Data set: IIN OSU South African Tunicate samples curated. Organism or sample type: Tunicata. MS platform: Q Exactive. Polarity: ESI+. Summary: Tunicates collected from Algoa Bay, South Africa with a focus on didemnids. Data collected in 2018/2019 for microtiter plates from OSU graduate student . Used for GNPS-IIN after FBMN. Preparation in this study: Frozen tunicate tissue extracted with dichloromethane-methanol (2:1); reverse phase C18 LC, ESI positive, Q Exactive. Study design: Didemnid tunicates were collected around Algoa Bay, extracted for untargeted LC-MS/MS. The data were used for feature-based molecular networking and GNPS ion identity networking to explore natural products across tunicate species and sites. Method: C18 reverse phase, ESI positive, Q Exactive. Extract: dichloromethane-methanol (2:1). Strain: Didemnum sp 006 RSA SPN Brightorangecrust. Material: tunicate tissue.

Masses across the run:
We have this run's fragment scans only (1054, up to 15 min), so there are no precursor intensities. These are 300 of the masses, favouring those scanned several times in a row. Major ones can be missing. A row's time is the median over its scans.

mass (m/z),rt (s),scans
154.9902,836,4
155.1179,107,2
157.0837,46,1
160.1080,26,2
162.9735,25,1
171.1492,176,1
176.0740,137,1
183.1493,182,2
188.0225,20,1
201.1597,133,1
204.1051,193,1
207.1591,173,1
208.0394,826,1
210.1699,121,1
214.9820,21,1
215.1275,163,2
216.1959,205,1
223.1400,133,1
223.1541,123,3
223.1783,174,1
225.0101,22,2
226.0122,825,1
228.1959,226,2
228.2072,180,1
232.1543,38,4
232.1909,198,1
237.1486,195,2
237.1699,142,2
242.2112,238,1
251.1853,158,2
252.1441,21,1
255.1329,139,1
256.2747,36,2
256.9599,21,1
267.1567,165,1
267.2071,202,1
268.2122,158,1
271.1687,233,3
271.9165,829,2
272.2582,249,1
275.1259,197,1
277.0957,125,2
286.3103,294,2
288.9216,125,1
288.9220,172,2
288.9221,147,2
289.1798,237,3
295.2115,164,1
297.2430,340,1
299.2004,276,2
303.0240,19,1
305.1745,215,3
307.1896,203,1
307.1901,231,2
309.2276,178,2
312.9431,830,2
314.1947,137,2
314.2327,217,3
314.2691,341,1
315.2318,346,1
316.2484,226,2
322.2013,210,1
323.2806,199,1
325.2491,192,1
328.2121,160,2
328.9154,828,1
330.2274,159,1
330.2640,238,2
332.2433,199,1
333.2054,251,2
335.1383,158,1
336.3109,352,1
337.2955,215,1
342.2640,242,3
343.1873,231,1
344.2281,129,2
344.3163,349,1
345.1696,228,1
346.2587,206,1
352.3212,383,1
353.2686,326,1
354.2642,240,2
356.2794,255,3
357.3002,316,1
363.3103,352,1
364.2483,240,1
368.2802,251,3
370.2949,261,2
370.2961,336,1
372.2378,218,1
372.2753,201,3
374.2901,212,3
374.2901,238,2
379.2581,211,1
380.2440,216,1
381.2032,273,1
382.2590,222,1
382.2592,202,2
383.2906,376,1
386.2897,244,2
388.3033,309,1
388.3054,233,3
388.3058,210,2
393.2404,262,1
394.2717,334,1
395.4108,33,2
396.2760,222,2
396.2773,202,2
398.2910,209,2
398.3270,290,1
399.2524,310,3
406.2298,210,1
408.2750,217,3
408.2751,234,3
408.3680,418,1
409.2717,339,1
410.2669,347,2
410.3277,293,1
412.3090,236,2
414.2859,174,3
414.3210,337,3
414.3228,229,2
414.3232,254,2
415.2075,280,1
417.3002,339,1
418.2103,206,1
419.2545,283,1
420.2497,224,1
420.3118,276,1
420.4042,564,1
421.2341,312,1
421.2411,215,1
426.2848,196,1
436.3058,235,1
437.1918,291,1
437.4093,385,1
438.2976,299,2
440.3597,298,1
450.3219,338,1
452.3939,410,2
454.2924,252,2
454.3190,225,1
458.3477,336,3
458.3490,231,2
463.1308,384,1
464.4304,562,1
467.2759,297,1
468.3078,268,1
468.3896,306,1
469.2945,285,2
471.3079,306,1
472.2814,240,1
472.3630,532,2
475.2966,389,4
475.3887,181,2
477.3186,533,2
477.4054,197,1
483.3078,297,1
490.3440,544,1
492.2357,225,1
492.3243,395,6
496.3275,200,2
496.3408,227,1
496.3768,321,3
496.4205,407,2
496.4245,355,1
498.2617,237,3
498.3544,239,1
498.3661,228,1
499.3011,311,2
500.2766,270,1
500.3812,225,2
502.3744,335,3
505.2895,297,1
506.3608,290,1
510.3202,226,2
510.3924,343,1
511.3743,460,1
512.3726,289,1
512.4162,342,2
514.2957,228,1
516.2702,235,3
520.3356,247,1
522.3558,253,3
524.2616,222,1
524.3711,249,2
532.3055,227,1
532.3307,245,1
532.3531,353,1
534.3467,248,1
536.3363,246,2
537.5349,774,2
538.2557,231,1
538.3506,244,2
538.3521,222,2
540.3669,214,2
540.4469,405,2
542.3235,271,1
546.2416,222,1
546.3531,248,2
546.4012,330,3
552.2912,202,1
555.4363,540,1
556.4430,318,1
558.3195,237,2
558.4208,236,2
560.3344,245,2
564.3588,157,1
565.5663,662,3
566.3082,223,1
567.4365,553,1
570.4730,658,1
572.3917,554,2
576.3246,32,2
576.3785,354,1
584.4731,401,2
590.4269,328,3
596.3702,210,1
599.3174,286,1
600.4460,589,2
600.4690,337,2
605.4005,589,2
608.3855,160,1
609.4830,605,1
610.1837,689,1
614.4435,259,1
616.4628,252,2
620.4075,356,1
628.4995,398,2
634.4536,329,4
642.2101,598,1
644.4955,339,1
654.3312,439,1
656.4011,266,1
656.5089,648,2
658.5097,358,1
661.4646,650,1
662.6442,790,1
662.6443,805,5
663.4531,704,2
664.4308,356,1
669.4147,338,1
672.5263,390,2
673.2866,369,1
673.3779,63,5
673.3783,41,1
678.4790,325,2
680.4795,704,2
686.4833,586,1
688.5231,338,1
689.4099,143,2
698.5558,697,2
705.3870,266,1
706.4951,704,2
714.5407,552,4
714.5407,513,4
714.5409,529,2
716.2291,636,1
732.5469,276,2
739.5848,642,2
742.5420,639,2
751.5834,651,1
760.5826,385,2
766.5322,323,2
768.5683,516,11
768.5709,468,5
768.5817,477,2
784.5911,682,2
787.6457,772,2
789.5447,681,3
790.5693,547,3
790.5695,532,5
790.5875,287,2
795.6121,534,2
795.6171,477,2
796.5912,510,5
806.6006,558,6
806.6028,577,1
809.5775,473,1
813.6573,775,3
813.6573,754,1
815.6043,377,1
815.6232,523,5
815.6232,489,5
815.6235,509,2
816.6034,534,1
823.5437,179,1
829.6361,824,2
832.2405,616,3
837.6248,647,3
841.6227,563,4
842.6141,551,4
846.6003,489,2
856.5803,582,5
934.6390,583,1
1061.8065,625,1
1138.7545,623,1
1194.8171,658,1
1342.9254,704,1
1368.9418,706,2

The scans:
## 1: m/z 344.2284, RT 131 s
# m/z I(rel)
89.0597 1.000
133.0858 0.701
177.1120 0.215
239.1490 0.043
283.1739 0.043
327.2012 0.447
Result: Fragment formulas: 327.2012 C14H31O8+, 283.1739 C12H27O7+, 239.1490 C10H23O6+, 177.1120 C8H17O4+, 133.0858 C6H13O3+, 89.0597 C4H9O2+. [M+NH4]+ of C14H30O8: heptaethylene glycol, OCCOCCOCCOCCOCCOCCOCCO. Confidence 0.96. Class: Organooxygen compounds.
Candidates for C14H30O8 [M+NH4]+, with the chance of each: heptaethylene glycol, OCCOCCOCCOCCOCCOCCOCCO (0.96); none of these (0.04)

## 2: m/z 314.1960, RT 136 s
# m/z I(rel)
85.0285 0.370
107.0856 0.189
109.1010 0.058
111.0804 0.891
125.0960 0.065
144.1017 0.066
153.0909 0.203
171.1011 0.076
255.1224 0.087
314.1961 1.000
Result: Lipid: CAR 9:2;O (C16H27NO5, [M+H]+).

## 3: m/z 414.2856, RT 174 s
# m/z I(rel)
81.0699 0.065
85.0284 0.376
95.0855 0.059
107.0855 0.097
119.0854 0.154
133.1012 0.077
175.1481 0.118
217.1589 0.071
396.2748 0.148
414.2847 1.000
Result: Lipid: CAR 15:2;O2 (C22H39NO6, [M+H]+).

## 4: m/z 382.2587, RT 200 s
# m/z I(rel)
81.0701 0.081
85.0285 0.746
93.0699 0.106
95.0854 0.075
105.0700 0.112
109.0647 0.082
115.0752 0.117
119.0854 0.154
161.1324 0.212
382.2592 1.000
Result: acylcarnitine; CAR 14:3;O; C21H35NO5; [M+H]+.

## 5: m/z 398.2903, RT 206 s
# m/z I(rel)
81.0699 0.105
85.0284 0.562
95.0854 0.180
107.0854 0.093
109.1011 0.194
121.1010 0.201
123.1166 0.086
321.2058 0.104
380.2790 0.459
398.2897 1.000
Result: Peaks explained: 380.2790 C22H38NO4+, 121.1010 C9H13+, 109.1011 C8H13+, 85.0284 C4H5O2+. Lipid: CAR 15:2;O (C22H39NO5, [M+H]+).

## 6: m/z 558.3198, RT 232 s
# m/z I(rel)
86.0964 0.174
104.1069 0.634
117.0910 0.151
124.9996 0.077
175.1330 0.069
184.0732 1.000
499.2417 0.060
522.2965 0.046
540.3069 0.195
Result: A weak lead: LPC 20:5;O, C28H48NO8P, [M+H]+. Confidence 0.66.

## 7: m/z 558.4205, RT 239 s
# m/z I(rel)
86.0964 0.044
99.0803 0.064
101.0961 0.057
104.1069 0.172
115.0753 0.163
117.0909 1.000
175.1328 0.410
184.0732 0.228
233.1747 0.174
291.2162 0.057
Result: [M+NH4]+ of C27H56O10; best candidate, uncertain: PPG (9), CC(O)COC(C)COC(C)COC(C)COC(C)COC(C)COC(C)COC(C)COC(C)CO. Confidence 0.66.
Candidates for C27H56O10 [M+NH4]+, with the chance of each: PPG (9), CC(O)COC(C)COC(C)COC(C)COC(C)COC(C)COC(C)COC(C)COC(C)CO (0.66); none of these (0.34)

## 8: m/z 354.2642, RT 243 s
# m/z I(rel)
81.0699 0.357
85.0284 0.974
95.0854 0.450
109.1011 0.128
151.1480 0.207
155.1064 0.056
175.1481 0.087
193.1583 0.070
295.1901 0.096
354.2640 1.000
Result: Fragments: 295.1901 C17H27O4+, 151.1480 C11H19+, 109.1011 C8H13+, 95.0854 C7H11+, 85.0284 C4H5O2+, 81.0699 C6H9+. Level 3: CAR 13:2 | C20H35NO4 | [M+H]+. The chain is known only by its carbons and double bonds.

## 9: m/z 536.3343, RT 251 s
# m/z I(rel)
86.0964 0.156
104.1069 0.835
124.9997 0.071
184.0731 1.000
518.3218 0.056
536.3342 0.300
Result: A weak lead: LPC 18:2;O, C26H50NO8P, [M+H]+. Confidence 0.95.

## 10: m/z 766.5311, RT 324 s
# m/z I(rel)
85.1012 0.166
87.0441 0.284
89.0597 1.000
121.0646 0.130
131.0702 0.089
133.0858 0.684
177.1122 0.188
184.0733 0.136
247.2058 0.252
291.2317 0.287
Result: Tentatively CCCCCCCCCc1ccc(OCCOCCOCCOCCOCCOCCOCCOCCOCCOCCOCCOCCO)cc1 or a related isomer (C39H72O13, [M+NH4]+). Confidence 0.52.
Candidates for C39H72O13 [M+NH4]+, with the chance of each: CCCCCCCCCc1ccc(OCCOCCOCCOCCOCCOCCOCCOCCOCCOCCOCCOCCO)cc1 (0.33); CCCCCCC(C)(C)c1ccc(OCCOCCOCCOCCOCCOCCOCCOCCOCCOCCOCCOCCO)cc1 (0.04); none of these (0.63)

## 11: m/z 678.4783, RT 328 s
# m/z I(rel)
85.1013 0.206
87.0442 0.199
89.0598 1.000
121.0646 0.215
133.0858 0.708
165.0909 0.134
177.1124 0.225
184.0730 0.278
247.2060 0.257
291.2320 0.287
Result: Tentatively CCCCCCCCCc1ccc(OCCOCCOCCOCCOCCOCCOCCOCCOCCOCCO)cc1 or a related isomer (C35H64O11, [M+NH4]+). Confidence 0.52.
Candidates for C35H64O11 [M+NH4]+, with the chance of each: CCCCCCCCCc1ccc(OCCOCCOCCOCCOCCOCCOCCOCCOCCOCCO)cc1 (0.18); CCCCCCC(C)(C)c1ccc(OCCOCCOCCOCCOCCOCCOCCOCCOCCOCCO)cc1 (0.14); CC(C)CC(C)CC(C)c1ccc(OCCOCCOCCOCCOCCOCCOCCOCCOCCOCCO)cc1 (0.06); none of these (0.62)

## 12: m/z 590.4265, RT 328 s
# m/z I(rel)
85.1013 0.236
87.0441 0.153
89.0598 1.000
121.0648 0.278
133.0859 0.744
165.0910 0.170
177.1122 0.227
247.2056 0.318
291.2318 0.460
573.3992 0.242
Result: Assigned ions: 573.3992 C31H57O9+, 291.2318 C19H31O2+, 247.2056 C17H27O+, 121.0648 C8H9O+. Tentatively CCCCCCCCCc1ccc(OCCOCCOCCOCCOCCOCCOCCOCCO)cc1 or a related isomer (C31H56O9, [M+NH4]+). Confidence 0.52.
Candidates for C31H56O9 [M+NH4]+, with the chance of each: CCCCCCCCCc1ccc(OCCOCCOCCOCCOCCOCCOCCOCCO)cc1 (0.30); CCCCCCC(C)(C)c1ccc(OCCOCCOCCOCCOCCOCCOCCOCCO)cc1 (0.20); none of these (0.50)

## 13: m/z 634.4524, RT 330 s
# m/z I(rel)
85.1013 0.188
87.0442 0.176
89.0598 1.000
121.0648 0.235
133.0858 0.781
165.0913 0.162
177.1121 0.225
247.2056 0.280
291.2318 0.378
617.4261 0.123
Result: [M+NH4]+ of Nonoxynol-9 (C33H60O10); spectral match. CCCCCCCCCc1ccc(OCCOCCOCCOCCOCCOCCOCCOCCOCCO)cc1

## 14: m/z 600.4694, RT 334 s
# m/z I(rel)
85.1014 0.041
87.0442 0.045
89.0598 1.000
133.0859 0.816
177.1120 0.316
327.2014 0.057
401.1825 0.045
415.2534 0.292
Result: Fragment formulas: 415.2534 C18H39O10+, 177.1120 C8H17O4+, 133.0859 C6H13O3+, 89.0598 C4H9O2+. Likely Polidocanol, CCCCCCCCCCCCOCCOCCOCCOCCOCCOCCOCCOCCOCCO or a close isomer (C30H62O10, [M+NH4]+). Confidence 0.86. Class: Organooxygen compounds.

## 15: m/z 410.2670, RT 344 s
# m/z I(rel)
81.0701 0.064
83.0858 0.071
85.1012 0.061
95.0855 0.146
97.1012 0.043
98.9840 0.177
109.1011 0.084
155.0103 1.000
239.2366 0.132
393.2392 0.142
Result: Tentatively CPA(16:0/0:0), CCCCCCCCCCCCCCCC(=O)OCC1COP(=O)(O)O1 or a related isomer (C19H37O6P, [M+NH4]+). Confidence 0.69.

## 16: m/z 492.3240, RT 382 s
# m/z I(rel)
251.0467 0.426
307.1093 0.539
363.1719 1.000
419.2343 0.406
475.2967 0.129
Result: Peaks explained: 419.2343 C24H36O4P+, 363.1719 C20H28O4P+, 307.1093 C16H20O4P+, 251.0467 C12H12O4P+. [M+NH4]+ of C28H43O4P; best candidate, uncertain: bis(2,4-ditert-butylphenyl) hydrogen phosphate, CC(C)(C)c1ccc(OP(=O)(O)Oc2ccc(C(C)(C)C)cc2C(C)(C)C)c(C(C)(C)C)c1. Confidence 0.64.
Candidates for C28H43O4P [M+NH4]+, with the chance of each: bis(2,4-ditert-butylphenyl) hydrogen phosphate, CC(C)(C)c1ccc(OP(=O)(O)Oc2ccc(C(C)(C)C)cc2C(C)(C)C)c(C(C)(C)C)c1 (0.64); bis(2,6-ditert-butylphenyl) hydrogen phosphate, CC(C)(C)c1cccc(C(C)(C)C)c1OP(=O)(O)Oc1c(C(C)(C)C)cccc1C(C)(C)C (0.04); bis(3,5-ditert-butylphenyl) hydrogen phosphate, CC(C)(C)c1cc(OP(=O)(O)Oc2cc(C(C)(C)C)cc(C(C)(C)C)c2)cc(C(C)(C)C)c1 (0.03); none of these (0.29)

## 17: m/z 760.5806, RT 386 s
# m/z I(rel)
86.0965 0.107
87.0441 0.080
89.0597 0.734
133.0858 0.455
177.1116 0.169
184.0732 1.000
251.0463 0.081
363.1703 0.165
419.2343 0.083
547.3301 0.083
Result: Peaks explained: 363.1703 C20H28O4P+, 251.0463 C12H12O4P+, 184.0732 C5H15NO4P+, 87.0441 C4H7O2+, 86.0965 C5H12N+. PC 34:1, C42H82NO8P, [M+H]+; phosphatidylcholine by its class-specific fragments. Sum composition; the individual chains are not resolved.

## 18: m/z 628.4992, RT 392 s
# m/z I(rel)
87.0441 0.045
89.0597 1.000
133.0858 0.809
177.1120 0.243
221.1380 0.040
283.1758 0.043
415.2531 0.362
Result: Peaks explained: 133.0858 C6H13O3+, 89.0597 C4H9O2+. Tentatively CCCCCCCCCCCCCCOCCOCCOCCOCCOCCOCCOCCOCCOCCO or a related isomer (C32H66O10, [M+NH4]+). Confidence 0.66.

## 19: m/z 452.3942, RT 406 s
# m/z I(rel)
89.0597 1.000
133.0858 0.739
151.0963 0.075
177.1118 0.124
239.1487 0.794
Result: Assigned ions: 239.1487 C10H23O6+, 151.0963 C6H15O4+. Likely CCCCCCCCCCCCCCOCCOCCOCCOCCOCCO or a close isomer (C24H50O6, [M+NH4]+). Confidence 0.75. Class: Organooxygen compounds.

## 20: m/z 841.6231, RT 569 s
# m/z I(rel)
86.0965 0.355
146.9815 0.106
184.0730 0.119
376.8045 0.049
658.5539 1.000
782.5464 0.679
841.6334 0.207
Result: Probably SM 43:6;O2, C48H87N2O6P, as [M+Na]+. Confidence 0.80.

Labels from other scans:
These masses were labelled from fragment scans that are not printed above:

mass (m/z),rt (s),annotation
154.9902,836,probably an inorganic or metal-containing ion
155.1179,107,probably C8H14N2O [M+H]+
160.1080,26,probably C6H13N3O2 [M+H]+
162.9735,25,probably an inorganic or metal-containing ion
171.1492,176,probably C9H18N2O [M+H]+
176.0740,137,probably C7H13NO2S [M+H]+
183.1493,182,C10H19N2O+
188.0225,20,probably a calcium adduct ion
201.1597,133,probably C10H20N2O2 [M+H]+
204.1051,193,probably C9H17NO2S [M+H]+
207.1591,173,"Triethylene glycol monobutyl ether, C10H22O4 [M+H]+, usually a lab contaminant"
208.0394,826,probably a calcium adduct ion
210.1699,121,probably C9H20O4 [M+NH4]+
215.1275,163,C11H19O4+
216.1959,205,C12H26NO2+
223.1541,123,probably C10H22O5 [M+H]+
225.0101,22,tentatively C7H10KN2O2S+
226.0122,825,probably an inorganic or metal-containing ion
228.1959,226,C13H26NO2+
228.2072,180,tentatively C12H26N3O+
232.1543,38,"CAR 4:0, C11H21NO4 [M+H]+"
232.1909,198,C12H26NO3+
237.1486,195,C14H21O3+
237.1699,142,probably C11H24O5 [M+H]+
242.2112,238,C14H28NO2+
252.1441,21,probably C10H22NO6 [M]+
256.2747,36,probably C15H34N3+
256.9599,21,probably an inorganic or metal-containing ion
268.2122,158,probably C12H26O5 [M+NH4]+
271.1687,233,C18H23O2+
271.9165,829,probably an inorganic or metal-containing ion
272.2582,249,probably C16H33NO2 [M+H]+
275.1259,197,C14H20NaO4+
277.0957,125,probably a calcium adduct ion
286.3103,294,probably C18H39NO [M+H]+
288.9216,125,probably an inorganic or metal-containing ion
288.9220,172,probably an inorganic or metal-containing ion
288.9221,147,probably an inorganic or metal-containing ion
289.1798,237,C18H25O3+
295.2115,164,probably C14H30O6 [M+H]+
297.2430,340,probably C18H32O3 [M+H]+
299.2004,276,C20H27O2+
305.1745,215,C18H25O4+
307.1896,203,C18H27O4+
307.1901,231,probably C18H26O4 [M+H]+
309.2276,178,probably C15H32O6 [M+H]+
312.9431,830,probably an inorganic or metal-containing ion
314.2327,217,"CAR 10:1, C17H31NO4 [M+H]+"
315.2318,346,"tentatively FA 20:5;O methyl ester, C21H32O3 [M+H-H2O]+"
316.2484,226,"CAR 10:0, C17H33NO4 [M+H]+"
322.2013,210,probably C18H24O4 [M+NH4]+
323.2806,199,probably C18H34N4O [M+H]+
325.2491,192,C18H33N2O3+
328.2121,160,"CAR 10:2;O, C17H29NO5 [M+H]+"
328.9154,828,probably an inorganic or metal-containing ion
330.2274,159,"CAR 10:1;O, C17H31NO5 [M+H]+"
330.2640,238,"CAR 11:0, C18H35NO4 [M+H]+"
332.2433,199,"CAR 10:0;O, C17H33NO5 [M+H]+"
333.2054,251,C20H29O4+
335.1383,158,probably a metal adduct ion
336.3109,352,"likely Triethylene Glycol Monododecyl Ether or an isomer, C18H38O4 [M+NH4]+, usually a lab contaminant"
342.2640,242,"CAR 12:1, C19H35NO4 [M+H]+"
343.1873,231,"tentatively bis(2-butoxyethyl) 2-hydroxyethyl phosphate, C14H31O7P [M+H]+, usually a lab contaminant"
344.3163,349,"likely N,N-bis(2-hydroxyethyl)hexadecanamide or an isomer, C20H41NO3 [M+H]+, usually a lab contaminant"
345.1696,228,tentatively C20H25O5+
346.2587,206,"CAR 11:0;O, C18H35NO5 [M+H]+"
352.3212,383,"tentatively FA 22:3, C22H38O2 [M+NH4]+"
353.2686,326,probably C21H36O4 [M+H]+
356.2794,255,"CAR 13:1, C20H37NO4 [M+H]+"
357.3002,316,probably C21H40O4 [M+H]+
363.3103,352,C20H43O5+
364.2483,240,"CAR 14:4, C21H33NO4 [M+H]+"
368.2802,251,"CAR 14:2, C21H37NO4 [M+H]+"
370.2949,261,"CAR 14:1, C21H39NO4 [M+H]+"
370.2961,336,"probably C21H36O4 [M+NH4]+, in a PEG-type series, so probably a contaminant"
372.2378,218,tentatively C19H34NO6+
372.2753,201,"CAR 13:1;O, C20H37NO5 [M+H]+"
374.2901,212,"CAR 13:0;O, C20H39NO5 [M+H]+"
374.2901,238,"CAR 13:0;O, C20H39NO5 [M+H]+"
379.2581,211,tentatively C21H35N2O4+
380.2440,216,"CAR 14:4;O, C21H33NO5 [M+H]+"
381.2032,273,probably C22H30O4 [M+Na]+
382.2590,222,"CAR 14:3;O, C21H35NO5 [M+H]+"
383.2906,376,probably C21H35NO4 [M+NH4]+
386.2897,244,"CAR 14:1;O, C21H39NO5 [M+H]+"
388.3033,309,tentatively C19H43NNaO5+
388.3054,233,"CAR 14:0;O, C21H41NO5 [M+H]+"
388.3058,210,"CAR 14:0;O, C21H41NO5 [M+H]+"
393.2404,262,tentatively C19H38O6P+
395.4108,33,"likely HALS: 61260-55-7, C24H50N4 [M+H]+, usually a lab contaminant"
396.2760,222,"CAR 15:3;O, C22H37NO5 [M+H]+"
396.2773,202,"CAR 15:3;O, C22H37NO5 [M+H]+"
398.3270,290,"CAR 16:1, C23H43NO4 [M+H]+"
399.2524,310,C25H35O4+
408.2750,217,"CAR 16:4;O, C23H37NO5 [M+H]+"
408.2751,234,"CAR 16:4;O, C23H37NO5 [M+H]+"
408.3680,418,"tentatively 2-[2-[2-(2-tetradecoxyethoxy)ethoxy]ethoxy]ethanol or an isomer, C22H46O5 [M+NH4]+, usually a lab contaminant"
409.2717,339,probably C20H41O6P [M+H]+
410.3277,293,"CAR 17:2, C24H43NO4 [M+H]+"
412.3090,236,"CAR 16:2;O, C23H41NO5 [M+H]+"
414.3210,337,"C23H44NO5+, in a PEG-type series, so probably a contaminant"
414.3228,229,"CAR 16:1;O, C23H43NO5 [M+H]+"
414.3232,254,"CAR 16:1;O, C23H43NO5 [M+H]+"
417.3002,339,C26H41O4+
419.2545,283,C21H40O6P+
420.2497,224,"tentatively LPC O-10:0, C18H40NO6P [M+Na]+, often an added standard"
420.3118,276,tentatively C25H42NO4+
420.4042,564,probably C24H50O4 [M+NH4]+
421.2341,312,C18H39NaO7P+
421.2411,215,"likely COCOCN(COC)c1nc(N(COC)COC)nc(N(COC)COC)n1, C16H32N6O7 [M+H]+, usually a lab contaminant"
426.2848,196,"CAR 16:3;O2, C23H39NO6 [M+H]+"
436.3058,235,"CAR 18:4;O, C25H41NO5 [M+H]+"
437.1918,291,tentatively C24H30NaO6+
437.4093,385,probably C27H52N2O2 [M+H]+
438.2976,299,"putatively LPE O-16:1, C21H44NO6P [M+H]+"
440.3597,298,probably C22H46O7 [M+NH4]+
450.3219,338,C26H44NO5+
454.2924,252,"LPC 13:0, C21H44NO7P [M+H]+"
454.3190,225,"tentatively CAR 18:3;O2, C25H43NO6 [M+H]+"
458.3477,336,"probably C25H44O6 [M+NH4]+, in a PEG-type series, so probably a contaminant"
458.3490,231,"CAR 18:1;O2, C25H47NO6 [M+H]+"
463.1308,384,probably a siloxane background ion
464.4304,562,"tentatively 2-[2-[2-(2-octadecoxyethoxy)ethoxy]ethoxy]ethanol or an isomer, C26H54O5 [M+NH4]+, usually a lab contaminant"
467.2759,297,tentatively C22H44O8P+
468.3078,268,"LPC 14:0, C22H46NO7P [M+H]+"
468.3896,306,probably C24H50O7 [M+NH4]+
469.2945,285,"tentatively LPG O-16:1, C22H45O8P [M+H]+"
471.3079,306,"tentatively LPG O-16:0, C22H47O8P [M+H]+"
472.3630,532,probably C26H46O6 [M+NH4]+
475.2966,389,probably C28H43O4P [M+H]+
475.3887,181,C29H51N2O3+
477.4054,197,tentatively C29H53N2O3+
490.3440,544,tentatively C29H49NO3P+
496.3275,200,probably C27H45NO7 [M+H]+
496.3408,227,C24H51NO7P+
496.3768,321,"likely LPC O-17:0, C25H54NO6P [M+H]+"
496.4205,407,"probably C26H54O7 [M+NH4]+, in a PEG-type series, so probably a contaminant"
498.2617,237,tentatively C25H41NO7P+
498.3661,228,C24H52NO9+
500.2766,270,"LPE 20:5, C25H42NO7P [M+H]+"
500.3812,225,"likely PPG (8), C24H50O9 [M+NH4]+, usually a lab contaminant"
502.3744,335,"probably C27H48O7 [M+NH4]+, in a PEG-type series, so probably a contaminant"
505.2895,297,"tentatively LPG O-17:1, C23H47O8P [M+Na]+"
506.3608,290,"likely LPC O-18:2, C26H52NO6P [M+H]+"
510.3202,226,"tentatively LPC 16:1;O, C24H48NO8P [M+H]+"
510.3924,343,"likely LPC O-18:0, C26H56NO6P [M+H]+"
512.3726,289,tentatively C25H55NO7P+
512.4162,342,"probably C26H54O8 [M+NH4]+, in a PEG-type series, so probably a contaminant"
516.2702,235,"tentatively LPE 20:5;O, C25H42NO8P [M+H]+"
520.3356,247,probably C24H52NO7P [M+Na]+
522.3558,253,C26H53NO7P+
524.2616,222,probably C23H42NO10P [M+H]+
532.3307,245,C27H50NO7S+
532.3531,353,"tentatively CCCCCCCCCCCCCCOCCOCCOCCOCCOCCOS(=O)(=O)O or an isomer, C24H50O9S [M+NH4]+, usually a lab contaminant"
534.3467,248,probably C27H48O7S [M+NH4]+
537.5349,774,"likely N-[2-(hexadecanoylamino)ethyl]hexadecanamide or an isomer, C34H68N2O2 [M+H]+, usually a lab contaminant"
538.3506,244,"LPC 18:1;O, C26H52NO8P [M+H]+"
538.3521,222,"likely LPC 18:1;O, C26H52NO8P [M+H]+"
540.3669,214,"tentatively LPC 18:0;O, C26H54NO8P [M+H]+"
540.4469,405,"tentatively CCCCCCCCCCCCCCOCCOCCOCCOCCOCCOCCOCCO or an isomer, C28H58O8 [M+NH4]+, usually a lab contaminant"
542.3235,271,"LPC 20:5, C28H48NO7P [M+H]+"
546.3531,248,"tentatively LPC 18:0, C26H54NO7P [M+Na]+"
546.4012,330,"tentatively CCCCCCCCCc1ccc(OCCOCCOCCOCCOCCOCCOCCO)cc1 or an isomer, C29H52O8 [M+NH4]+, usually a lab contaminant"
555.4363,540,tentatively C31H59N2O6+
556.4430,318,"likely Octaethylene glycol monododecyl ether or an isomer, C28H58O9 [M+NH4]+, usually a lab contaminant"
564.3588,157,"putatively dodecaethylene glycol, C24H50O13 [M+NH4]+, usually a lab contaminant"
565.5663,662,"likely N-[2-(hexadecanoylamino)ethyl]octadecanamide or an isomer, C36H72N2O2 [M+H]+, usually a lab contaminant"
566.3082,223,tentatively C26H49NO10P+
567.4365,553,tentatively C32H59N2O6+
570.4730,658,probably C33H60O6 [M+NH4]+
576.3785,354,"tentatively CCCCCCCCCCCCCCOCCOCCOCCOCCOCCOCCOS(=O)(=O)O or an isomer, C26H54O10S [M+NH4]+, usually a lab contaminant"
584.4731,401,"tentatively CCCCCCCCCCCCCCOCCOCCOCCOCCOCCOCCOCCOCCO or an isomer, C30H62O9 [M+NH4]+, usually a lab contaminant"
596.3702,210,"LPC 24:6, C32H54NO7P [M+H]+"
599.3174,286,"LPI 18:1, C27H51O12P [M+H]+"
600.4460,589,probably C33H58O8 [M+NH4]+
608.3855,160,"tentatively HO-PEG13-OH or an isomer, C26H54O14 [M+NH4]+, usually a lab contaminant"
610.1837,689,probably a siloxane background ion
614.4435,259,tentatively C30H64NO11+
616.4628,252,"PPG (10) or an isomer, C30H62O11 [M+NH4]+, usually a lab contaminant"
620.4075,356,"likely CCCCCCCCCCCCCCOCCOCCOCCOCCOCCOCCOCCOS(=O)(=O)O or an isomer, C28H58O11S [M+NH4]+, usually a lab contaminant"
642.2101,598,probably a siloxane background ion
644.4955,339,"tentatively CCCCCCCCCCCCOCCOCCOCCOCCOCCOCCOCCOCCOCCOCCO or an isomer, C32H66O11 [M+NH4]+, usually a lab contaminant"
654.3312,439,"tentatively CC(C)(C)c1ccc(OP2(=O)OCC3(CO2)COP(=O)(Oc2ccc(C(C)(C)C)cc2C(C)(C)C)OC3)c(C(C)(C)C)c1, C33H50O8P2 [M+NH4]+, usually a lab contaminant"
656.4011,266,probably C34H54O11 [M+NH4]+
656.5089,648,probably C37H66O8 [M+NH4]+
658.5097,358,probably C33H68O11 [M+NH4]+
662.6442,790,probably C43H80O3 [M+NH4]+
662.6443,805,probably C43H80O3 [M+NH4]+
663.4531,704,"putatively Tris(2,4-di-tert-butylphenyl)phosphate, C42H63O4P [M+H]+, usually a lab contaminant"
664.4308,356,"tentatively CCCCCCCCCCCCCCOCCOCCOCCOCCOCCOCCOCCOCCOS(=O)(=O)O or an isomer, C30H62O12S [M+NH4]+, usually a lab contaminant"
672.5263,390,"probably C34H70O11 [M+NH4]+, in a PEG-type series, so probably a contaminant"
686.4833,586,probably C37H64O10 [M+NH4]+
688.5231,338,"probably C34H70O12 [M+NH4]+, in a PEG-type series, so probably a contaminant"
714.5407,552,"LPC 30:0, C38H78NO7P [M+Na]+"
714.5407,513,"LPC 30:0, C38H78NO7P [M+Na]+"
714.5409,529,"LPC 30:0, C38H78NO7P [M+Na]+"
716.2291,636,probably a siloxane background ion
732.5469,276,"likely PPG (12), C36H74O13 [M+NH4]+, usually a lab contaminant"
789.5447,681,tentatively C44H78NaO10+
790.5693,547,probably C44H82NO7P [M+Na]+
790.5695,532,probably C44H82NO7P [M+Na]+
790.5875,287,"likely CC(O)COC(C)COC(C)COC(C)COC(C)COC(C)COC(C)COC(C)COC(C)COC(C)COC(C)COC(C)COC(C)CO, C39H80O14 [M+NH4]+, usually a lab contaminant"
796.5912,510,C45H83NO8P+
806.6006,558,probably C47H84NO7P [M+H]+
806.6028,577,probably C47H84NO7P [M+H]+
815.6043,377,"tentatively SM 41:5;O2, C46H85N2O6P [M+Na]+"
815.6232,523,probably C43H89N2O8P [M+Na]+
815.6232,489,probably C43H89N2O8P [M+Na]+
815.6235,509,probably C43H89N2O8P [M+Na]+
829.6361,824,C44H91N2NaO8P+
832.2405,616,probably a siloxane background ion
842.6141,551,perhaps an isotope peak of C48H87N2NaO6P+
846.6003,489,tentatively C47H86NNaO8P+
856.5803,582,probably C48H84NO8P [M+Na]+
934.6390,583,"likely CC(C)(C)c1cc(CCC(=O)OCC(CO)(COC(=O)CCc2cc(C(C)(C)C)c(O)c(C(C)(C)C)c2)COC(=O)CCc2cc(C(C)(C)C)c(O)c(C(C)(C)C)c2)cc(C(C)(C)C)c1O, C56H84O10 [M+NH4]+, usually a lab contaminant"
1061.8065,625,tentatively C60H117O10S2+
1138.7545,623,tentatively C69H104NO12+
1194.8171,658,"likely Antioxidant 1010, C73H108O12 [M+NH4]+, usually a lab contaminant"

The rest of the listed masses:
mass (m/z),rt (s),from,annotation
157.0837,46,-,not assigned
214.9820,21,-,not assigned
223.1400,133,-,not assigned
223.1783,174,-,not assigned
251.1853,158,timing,probably [M+H]+ of the molecule that gives 268.2122 (C12H26O5)
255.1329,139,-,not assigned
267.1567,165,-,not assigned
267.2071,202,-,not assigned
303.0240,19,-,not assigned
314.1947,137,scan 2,"CAR 9:2;O, C16H27NO5 [M+H]+"
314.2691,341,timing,probably [M+NH4]+ of the molecule that gives 297.2430 (C18H32O3)
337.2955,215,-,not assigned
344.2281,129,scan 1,"heptaethylene glycol, C14H30O8 [M+NH4]+, usually a lab contaminant"
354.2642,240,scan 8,"CAR 13:2, C20H35NO4 [M+H]+"
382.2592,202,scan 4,"CAR 14:3;O, C21H35NO5 [M+H]+"
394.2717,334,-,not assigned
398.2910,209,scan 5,"CAR 15:2;O, C22H39NO5 [M+H]+"
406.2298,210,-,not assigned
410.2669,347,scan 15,"tentatively CPA(16:0/0:0) or an isomer, C19H37O6P [M+NH4]+"
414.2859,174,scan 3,"CAR 15:2;O2, C22H39NO6 [M+H]+"
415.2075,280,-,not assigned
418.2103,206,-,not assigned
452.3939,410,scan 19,"likely CCCCCCCCCCCCCCOCCOCCOCCOCCOCCO or an isomer, C24H50O6 [M+NH4]+, usually a lab contaminant"
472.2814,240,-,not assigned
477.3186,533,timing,probably [M+Na]+ of the molecule that gives 472.3630 (C26H46O6)
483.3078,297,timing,probably [M+H]+ of the molecule that gives 505.2895 (tentatively LPG O-17:1)
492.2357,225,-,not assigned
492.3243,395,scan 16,"tentatively bis(2,4-ditert-butylphenyl) hydrogen phosphate, C28H43O4P [M+NH4]+, usually a lab contaminant"
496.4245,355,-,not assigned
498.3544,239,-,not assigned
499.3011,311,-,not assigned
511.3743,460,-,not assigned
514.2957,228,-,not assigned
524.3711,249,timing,probably [M+H]+ of the molecule that gives 546.3531 (tentatively LPC 18:0)
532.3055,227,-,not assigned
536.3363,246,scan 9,"tentatively LPC 18:2;O, C26H50NO8P [M+H]+"
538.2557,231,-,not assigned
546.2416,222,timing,probably [M+Na]+ of the molecule that gives 524.2616 (C23H42NO10P)
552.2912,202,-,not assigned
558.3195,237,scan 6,"tentatively LPC 20:5;O, C28H48NO8P [M+H]+"
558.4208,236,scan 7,"tentatively PPG (9), C27H56O10 [M+NH4]+, usually a lab contaminant"
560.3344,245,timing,probably [M+Na]+ of the molecule that gives 538.3506 (LPC 18:1;O)
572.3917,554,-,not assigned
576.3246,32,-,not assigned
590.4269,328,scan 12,"tentatively CCCCCCCCCc1ccc(OCCOCCOCCOCCOCCOCCOCCOCCO)cc1 or an isomer, C31H56O9 [M+NH4]+, usually a lab contaminant"
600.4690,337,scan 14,"likely Polidocanol or an isomer, C30H62O10 [M+NH4]+, usually a lab contaminant"
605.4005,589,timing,probably [M+Na]+ of the molecule that gives 600.4460 (C33H58O8)
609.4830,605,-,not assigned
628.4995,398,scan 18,"tentatively CCCCCCCCCCCCCCOCCOCCOCCOCCOCCOCCOCCOCCOCCO or an isomer, C32H66O10 [M+NH4]+, usually a lab contaminant"
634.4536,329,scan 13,"putatively Nonoxynol-9, C33H60O10 [M+NH4]+, usually a lab contaminant"
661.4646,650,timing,probably [M+Na]+ of the molecule that gives 656.5089 (C37H66O8)
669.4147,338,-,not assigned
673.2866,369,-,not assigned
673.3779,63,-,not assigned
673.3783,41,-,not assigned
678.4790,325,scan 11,"tentatively CCCCCCCCCc1ccc(OCCOCCOCCOCCOCCOCCOCCOCCOCCOCCO)cc1 or an isomer, C35H64O11 [M+NH4]+, usually a lab contaminant"
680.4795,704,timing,"probably [M+NH4]+ of the molecule that gives 663.4531 (putatively Tris(2,4-di-tert-butylphenyl)phosphate), usually a lab contaminant"
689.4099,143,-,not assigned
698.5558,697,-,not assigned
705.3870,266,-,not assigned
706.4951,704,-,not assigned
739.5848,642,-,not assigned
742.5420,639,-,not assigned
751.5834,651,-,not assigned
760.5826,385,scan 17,"PC 34:1, C42H82NO8P [M+H]+"
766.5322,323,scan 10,"tentatively CCCCCCCCCc1ccc(OCCOCCOCCOCCOCCOCCOCCOCCOCCOCCOCCOCCO)cc1 or an isomer, C39H72O13 [M+NH4]+, usually a lab contaminant"
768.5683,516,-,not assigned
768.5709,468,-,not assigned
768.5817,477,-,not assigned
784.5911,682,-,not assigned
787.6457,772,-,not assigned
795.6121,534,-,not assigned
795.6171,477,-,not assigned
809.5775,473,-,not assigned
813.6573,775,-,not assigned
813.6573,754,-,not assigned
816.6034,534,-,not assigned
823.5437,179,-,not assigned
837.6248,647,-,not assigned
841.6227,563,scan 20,"likely SM 43:6;O2, C48H87N2O6P [M+Na]+"
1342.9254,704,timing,"probably [2M+NH4]+ of the molecule that gives 663.4531 (putatively Tris(2,4-di-tert-butylphenyl)phosphate), usually a lab contaminant"
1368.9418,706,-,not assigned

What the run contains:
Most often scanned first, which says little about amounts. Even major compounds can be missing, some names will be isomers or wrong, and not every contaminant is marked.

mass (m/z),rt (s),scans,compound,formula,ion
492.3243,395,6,"tentatively bis(2,4-ditert-butylphenyl) hydrogen phosphate, usually a lab contaminant",C28H43O4P,[M+NH4]+
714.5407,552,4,LPC 30:0,C38H78NO7P,[M+Na]+
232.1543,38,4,CAR 4:0,C11H21NO4,[M+H]+
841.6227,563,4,likely SM 43:6;O2,C48H87N2O6P,[M+Na]+
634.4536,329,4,"putatively Nonoxynol-9, usually a lab contaminant",C33H60O10,[M+NH4]+
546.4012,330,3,"tentatively CCCCCCCCCc1ccc(OCCOCCOCCOCCOCCOCCOCCO)cc1 or an isomer, usually a lab contaminant",C29H52O8,[M+NH4]+
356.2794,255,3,CAR 13:1,C20H37NO4,[M+H]+
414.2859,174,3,CAR 15:2;O2,C22H39NO6,[M+H]+
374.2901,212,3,CAR 13:0;O,C20H39NO5,[M+H]+
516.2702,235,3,tentatively LPE 20:5;O,C25H42NO8P,[M+H]+
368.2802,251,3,CAR 14:2,C21H37NO4,[M+H]+
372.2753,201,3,CAR 13:1;O,C20H37NO5,[M+H]+
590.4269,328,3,"tentatively CCCCCCCCCc1ccc(OCCOCCOCCOCCOCCOCCOCCOCCO)cc1 or an isomer, usually a lab contaminant",C31H56O9,[M+NH4]+
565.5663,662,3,"likely N-[2-(hexadecanoylamino)ethyl]octadecanamide or an isomer, usually a lab contaminant",C36H72N2O2,[M+H]+
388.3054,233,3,CAR 14:0;O,C21H41NO5,[M+H]+
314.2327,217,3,CAR 10:1,C17H31NO4,[M+H]+
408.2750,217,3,CAR 16:4;O,C23H37NO5,[M+H]+
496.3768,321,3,likely LPC O-17:0,C25H54NO6P,[M+H]+
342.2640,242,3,CAR 12:1,C19H35NO4,[M+H]+
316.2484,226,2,CAR 10:0,C17H33NO4,[M+H]+
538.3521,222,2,likely LPC 18:1;O,C26H52NO8P,[M+H]+
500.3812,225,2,"likely PPG (8), usually a lab contaminant",C24H50O9,[M+NH4]+
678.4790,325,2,"tentatively CCCCCCCCCc1ccc(OCCOCCOCCOCCOCCOCCOCCOCCOCCOCCO)cc1 or an isomer, usually a lab contaminant",C35H64O11,[M+NH4]+
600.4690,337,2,"likely Polidocanol or an isomer, usually a lab contaminant",C30H62O10,[M+NH4]+
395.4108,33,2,"likely HALS: 61260-55-7, usually a lab contaminant",C24H50N4,[M+H]+
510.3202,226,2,tentatively LPC 16:1;O,C24H48NO8P,[M+H]+
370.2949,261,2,CAR 14:1,C21H39NO4,[M+H]+
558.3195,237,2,tentatively LPC 20:5;O,C28H48NO8P,[M+H]+
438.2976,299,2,putatively LPE O-16:1,C21H44NO6P,[M+H]+
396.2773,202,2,CAR 15:3;O,C22H37NO5,[M+H]+
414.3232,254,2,CAR 16:1;O,C23H43NO5,[M+H]+
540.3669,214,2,tentatively LPC 18:0;O,C26H54NO8P,[M+H]+
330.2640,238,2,CAR 11:0,C18H35NO4,[M+H]+
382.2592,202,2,CAR 14:3;O,C21H35NO5,[M+H]+
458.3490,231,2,CAR 18:1;O2,C25H47NO6,[M+H]+
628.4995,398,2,"tentatively CCCCCCCCCCCCCCOCCOCCOCCOCCOCCOCCOCCOCCOCCO or an isomer, usually a lab contaminant",C32H66O10,[M+NH4]+
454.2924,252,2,LPC 13:0,C21H44NO7P,[M+H]+
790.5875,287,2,"likely CC(O)COC(C)COC(C)COC(C)COC(C)COC(C)COC(C)COC(C)COC(C)COC(C)COC(C)COC(C)COC(C)CO, usually a lab contaminant",C39H80O14,[M+NH4]+
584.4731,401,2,"tentatively CCCCCCCCCCCCCCOCCOCCOCCOCCOCCOCCOCCOCCO or an isomer, usually a lab contaminant",C30H62O9,[M+NH4]+
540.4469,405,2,"tentatively CCCCCCCCCCCCCCOCCOCCOCCOCCOCCOCCOCCO or an isomer, usually a lab contaminant",C28H58O8,[M+NH4]+
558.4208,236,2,"tentatively PPG (9), usually a lab contaminant",C27H56O10,[M+NH4]+
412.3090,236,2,CAR 16:2;O,C23H41NO5,[M+H]+
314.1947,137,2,CAR 9:2;O,C16H27NO5,[M+H]+
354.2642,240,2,CAR 13:2,C20H35NO4,[M+H]+
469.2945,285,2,tentatively LPG O-16:1,C22H45O8P,[M+H]+
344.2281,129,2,"heptaethylene glycol, usually a lab contaminant",C14H30O8,[M+NH4]+
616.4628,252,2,"PPG (10) or an isomer, usually a lab contaminant",C30H62O11,[M+NH4]+
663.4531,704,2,"putatively Tris(2,4-di-tert-butylphenyl)phosphate, usually a lab contaminant",C42H63O4P,[M+H]+
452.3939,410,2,"likely CCCCCCCCCCCCCCOCCOCCOCCOCCOCCO or an isomer, usually a lab contaminant",C24H50O6,[M+NH4]+
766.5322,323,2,"tentatively CCCCCCCCCc1ccc(OCCOCCOCCOCCOCCOCCOCCOCCOCCOCCOCCOCCO)cc1 or an isomer, usually a lab contaminant",C39H72O13,[M+NH4]+
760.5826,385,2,PC 34:1,C42H82NO8P,[M+H]+
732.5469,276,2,"likely PPG (12), usually a lab contaminant",C36H74O13,[M+NH4]+
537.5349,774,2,"likely N-[2-(hexadecanoylamino)ethyl]hexadecanamide or an isomer, usually a lab contaminant",C34H68N2O2,[M+H]+
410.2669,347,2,tentatively CPA(16:0/0:0) or an isomer,C19H37O6P,[M+NH4]+
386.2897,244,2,CAR 14:1;O,C21H39NO5,[M+H]+
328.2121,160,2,CAR 10:2;O,C17H29NO5,[M+H]+
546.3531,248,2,tentatively LPC 18:0,C26H54NO7P,[M+Na]+
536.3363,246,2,tentatively LPC 18:2;O,C26H50NO8P,[M+H]+
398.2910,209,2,CAR 15:2;O,C22H39NO5,[M+H]+
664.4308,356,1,"tentatively CCCCCCCCCCCCCCOCCOCCOCCOCCOCCOCCOCCOCCOS(=O)(=O)O or an isomer, usually a lab contaminant",C30H62O12S,[M+NH4]+
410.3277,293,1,CAR 17:2,C24H43NO4,[M+H]+
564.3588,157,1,"putatively dodecaethylene glycol, usually a lab contaminant",C24H50O13,[M+NH4]+
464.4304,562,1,"tentatively 2-[2-[2-(2-octadecoxyethoxy)ethoxy]ethoxy]ethanol or an isomer, usually a lab contaminant",C26H54O5,[M+NH4]+
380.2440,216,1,CAR 14:4;O,C21H33NO5,[M+H]+
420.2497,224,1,"tentatively LPC O-10:0, often an added standard",C18H40NO6P,[M+Na]+
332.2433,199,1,CAR 10:0;O,C17H33NO5,[M+H]+
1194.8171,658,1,"likely Antioxidant 1010, usually a lab contaminant",C73H108O12,[M+NH4]+
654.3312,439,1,"tentatively CC(C)(C)c1ccc(OP2(=O)OCC3(CO2)COP(=O)(Oc2ccc(C(C)(C)C)cc2C(C)(C)C)OC3)c(C(C)(C)C)c1, usually a lab contaminant",C33H50O8P2,[M+NH4]+
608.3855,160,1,"tentatively HO-PEG13-OH or an isomer, usually a lab contaminant",C26H54O14,[M+NH4]+
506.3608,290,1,likely LPC O-18:2,C26H52NO6P,[M+H]+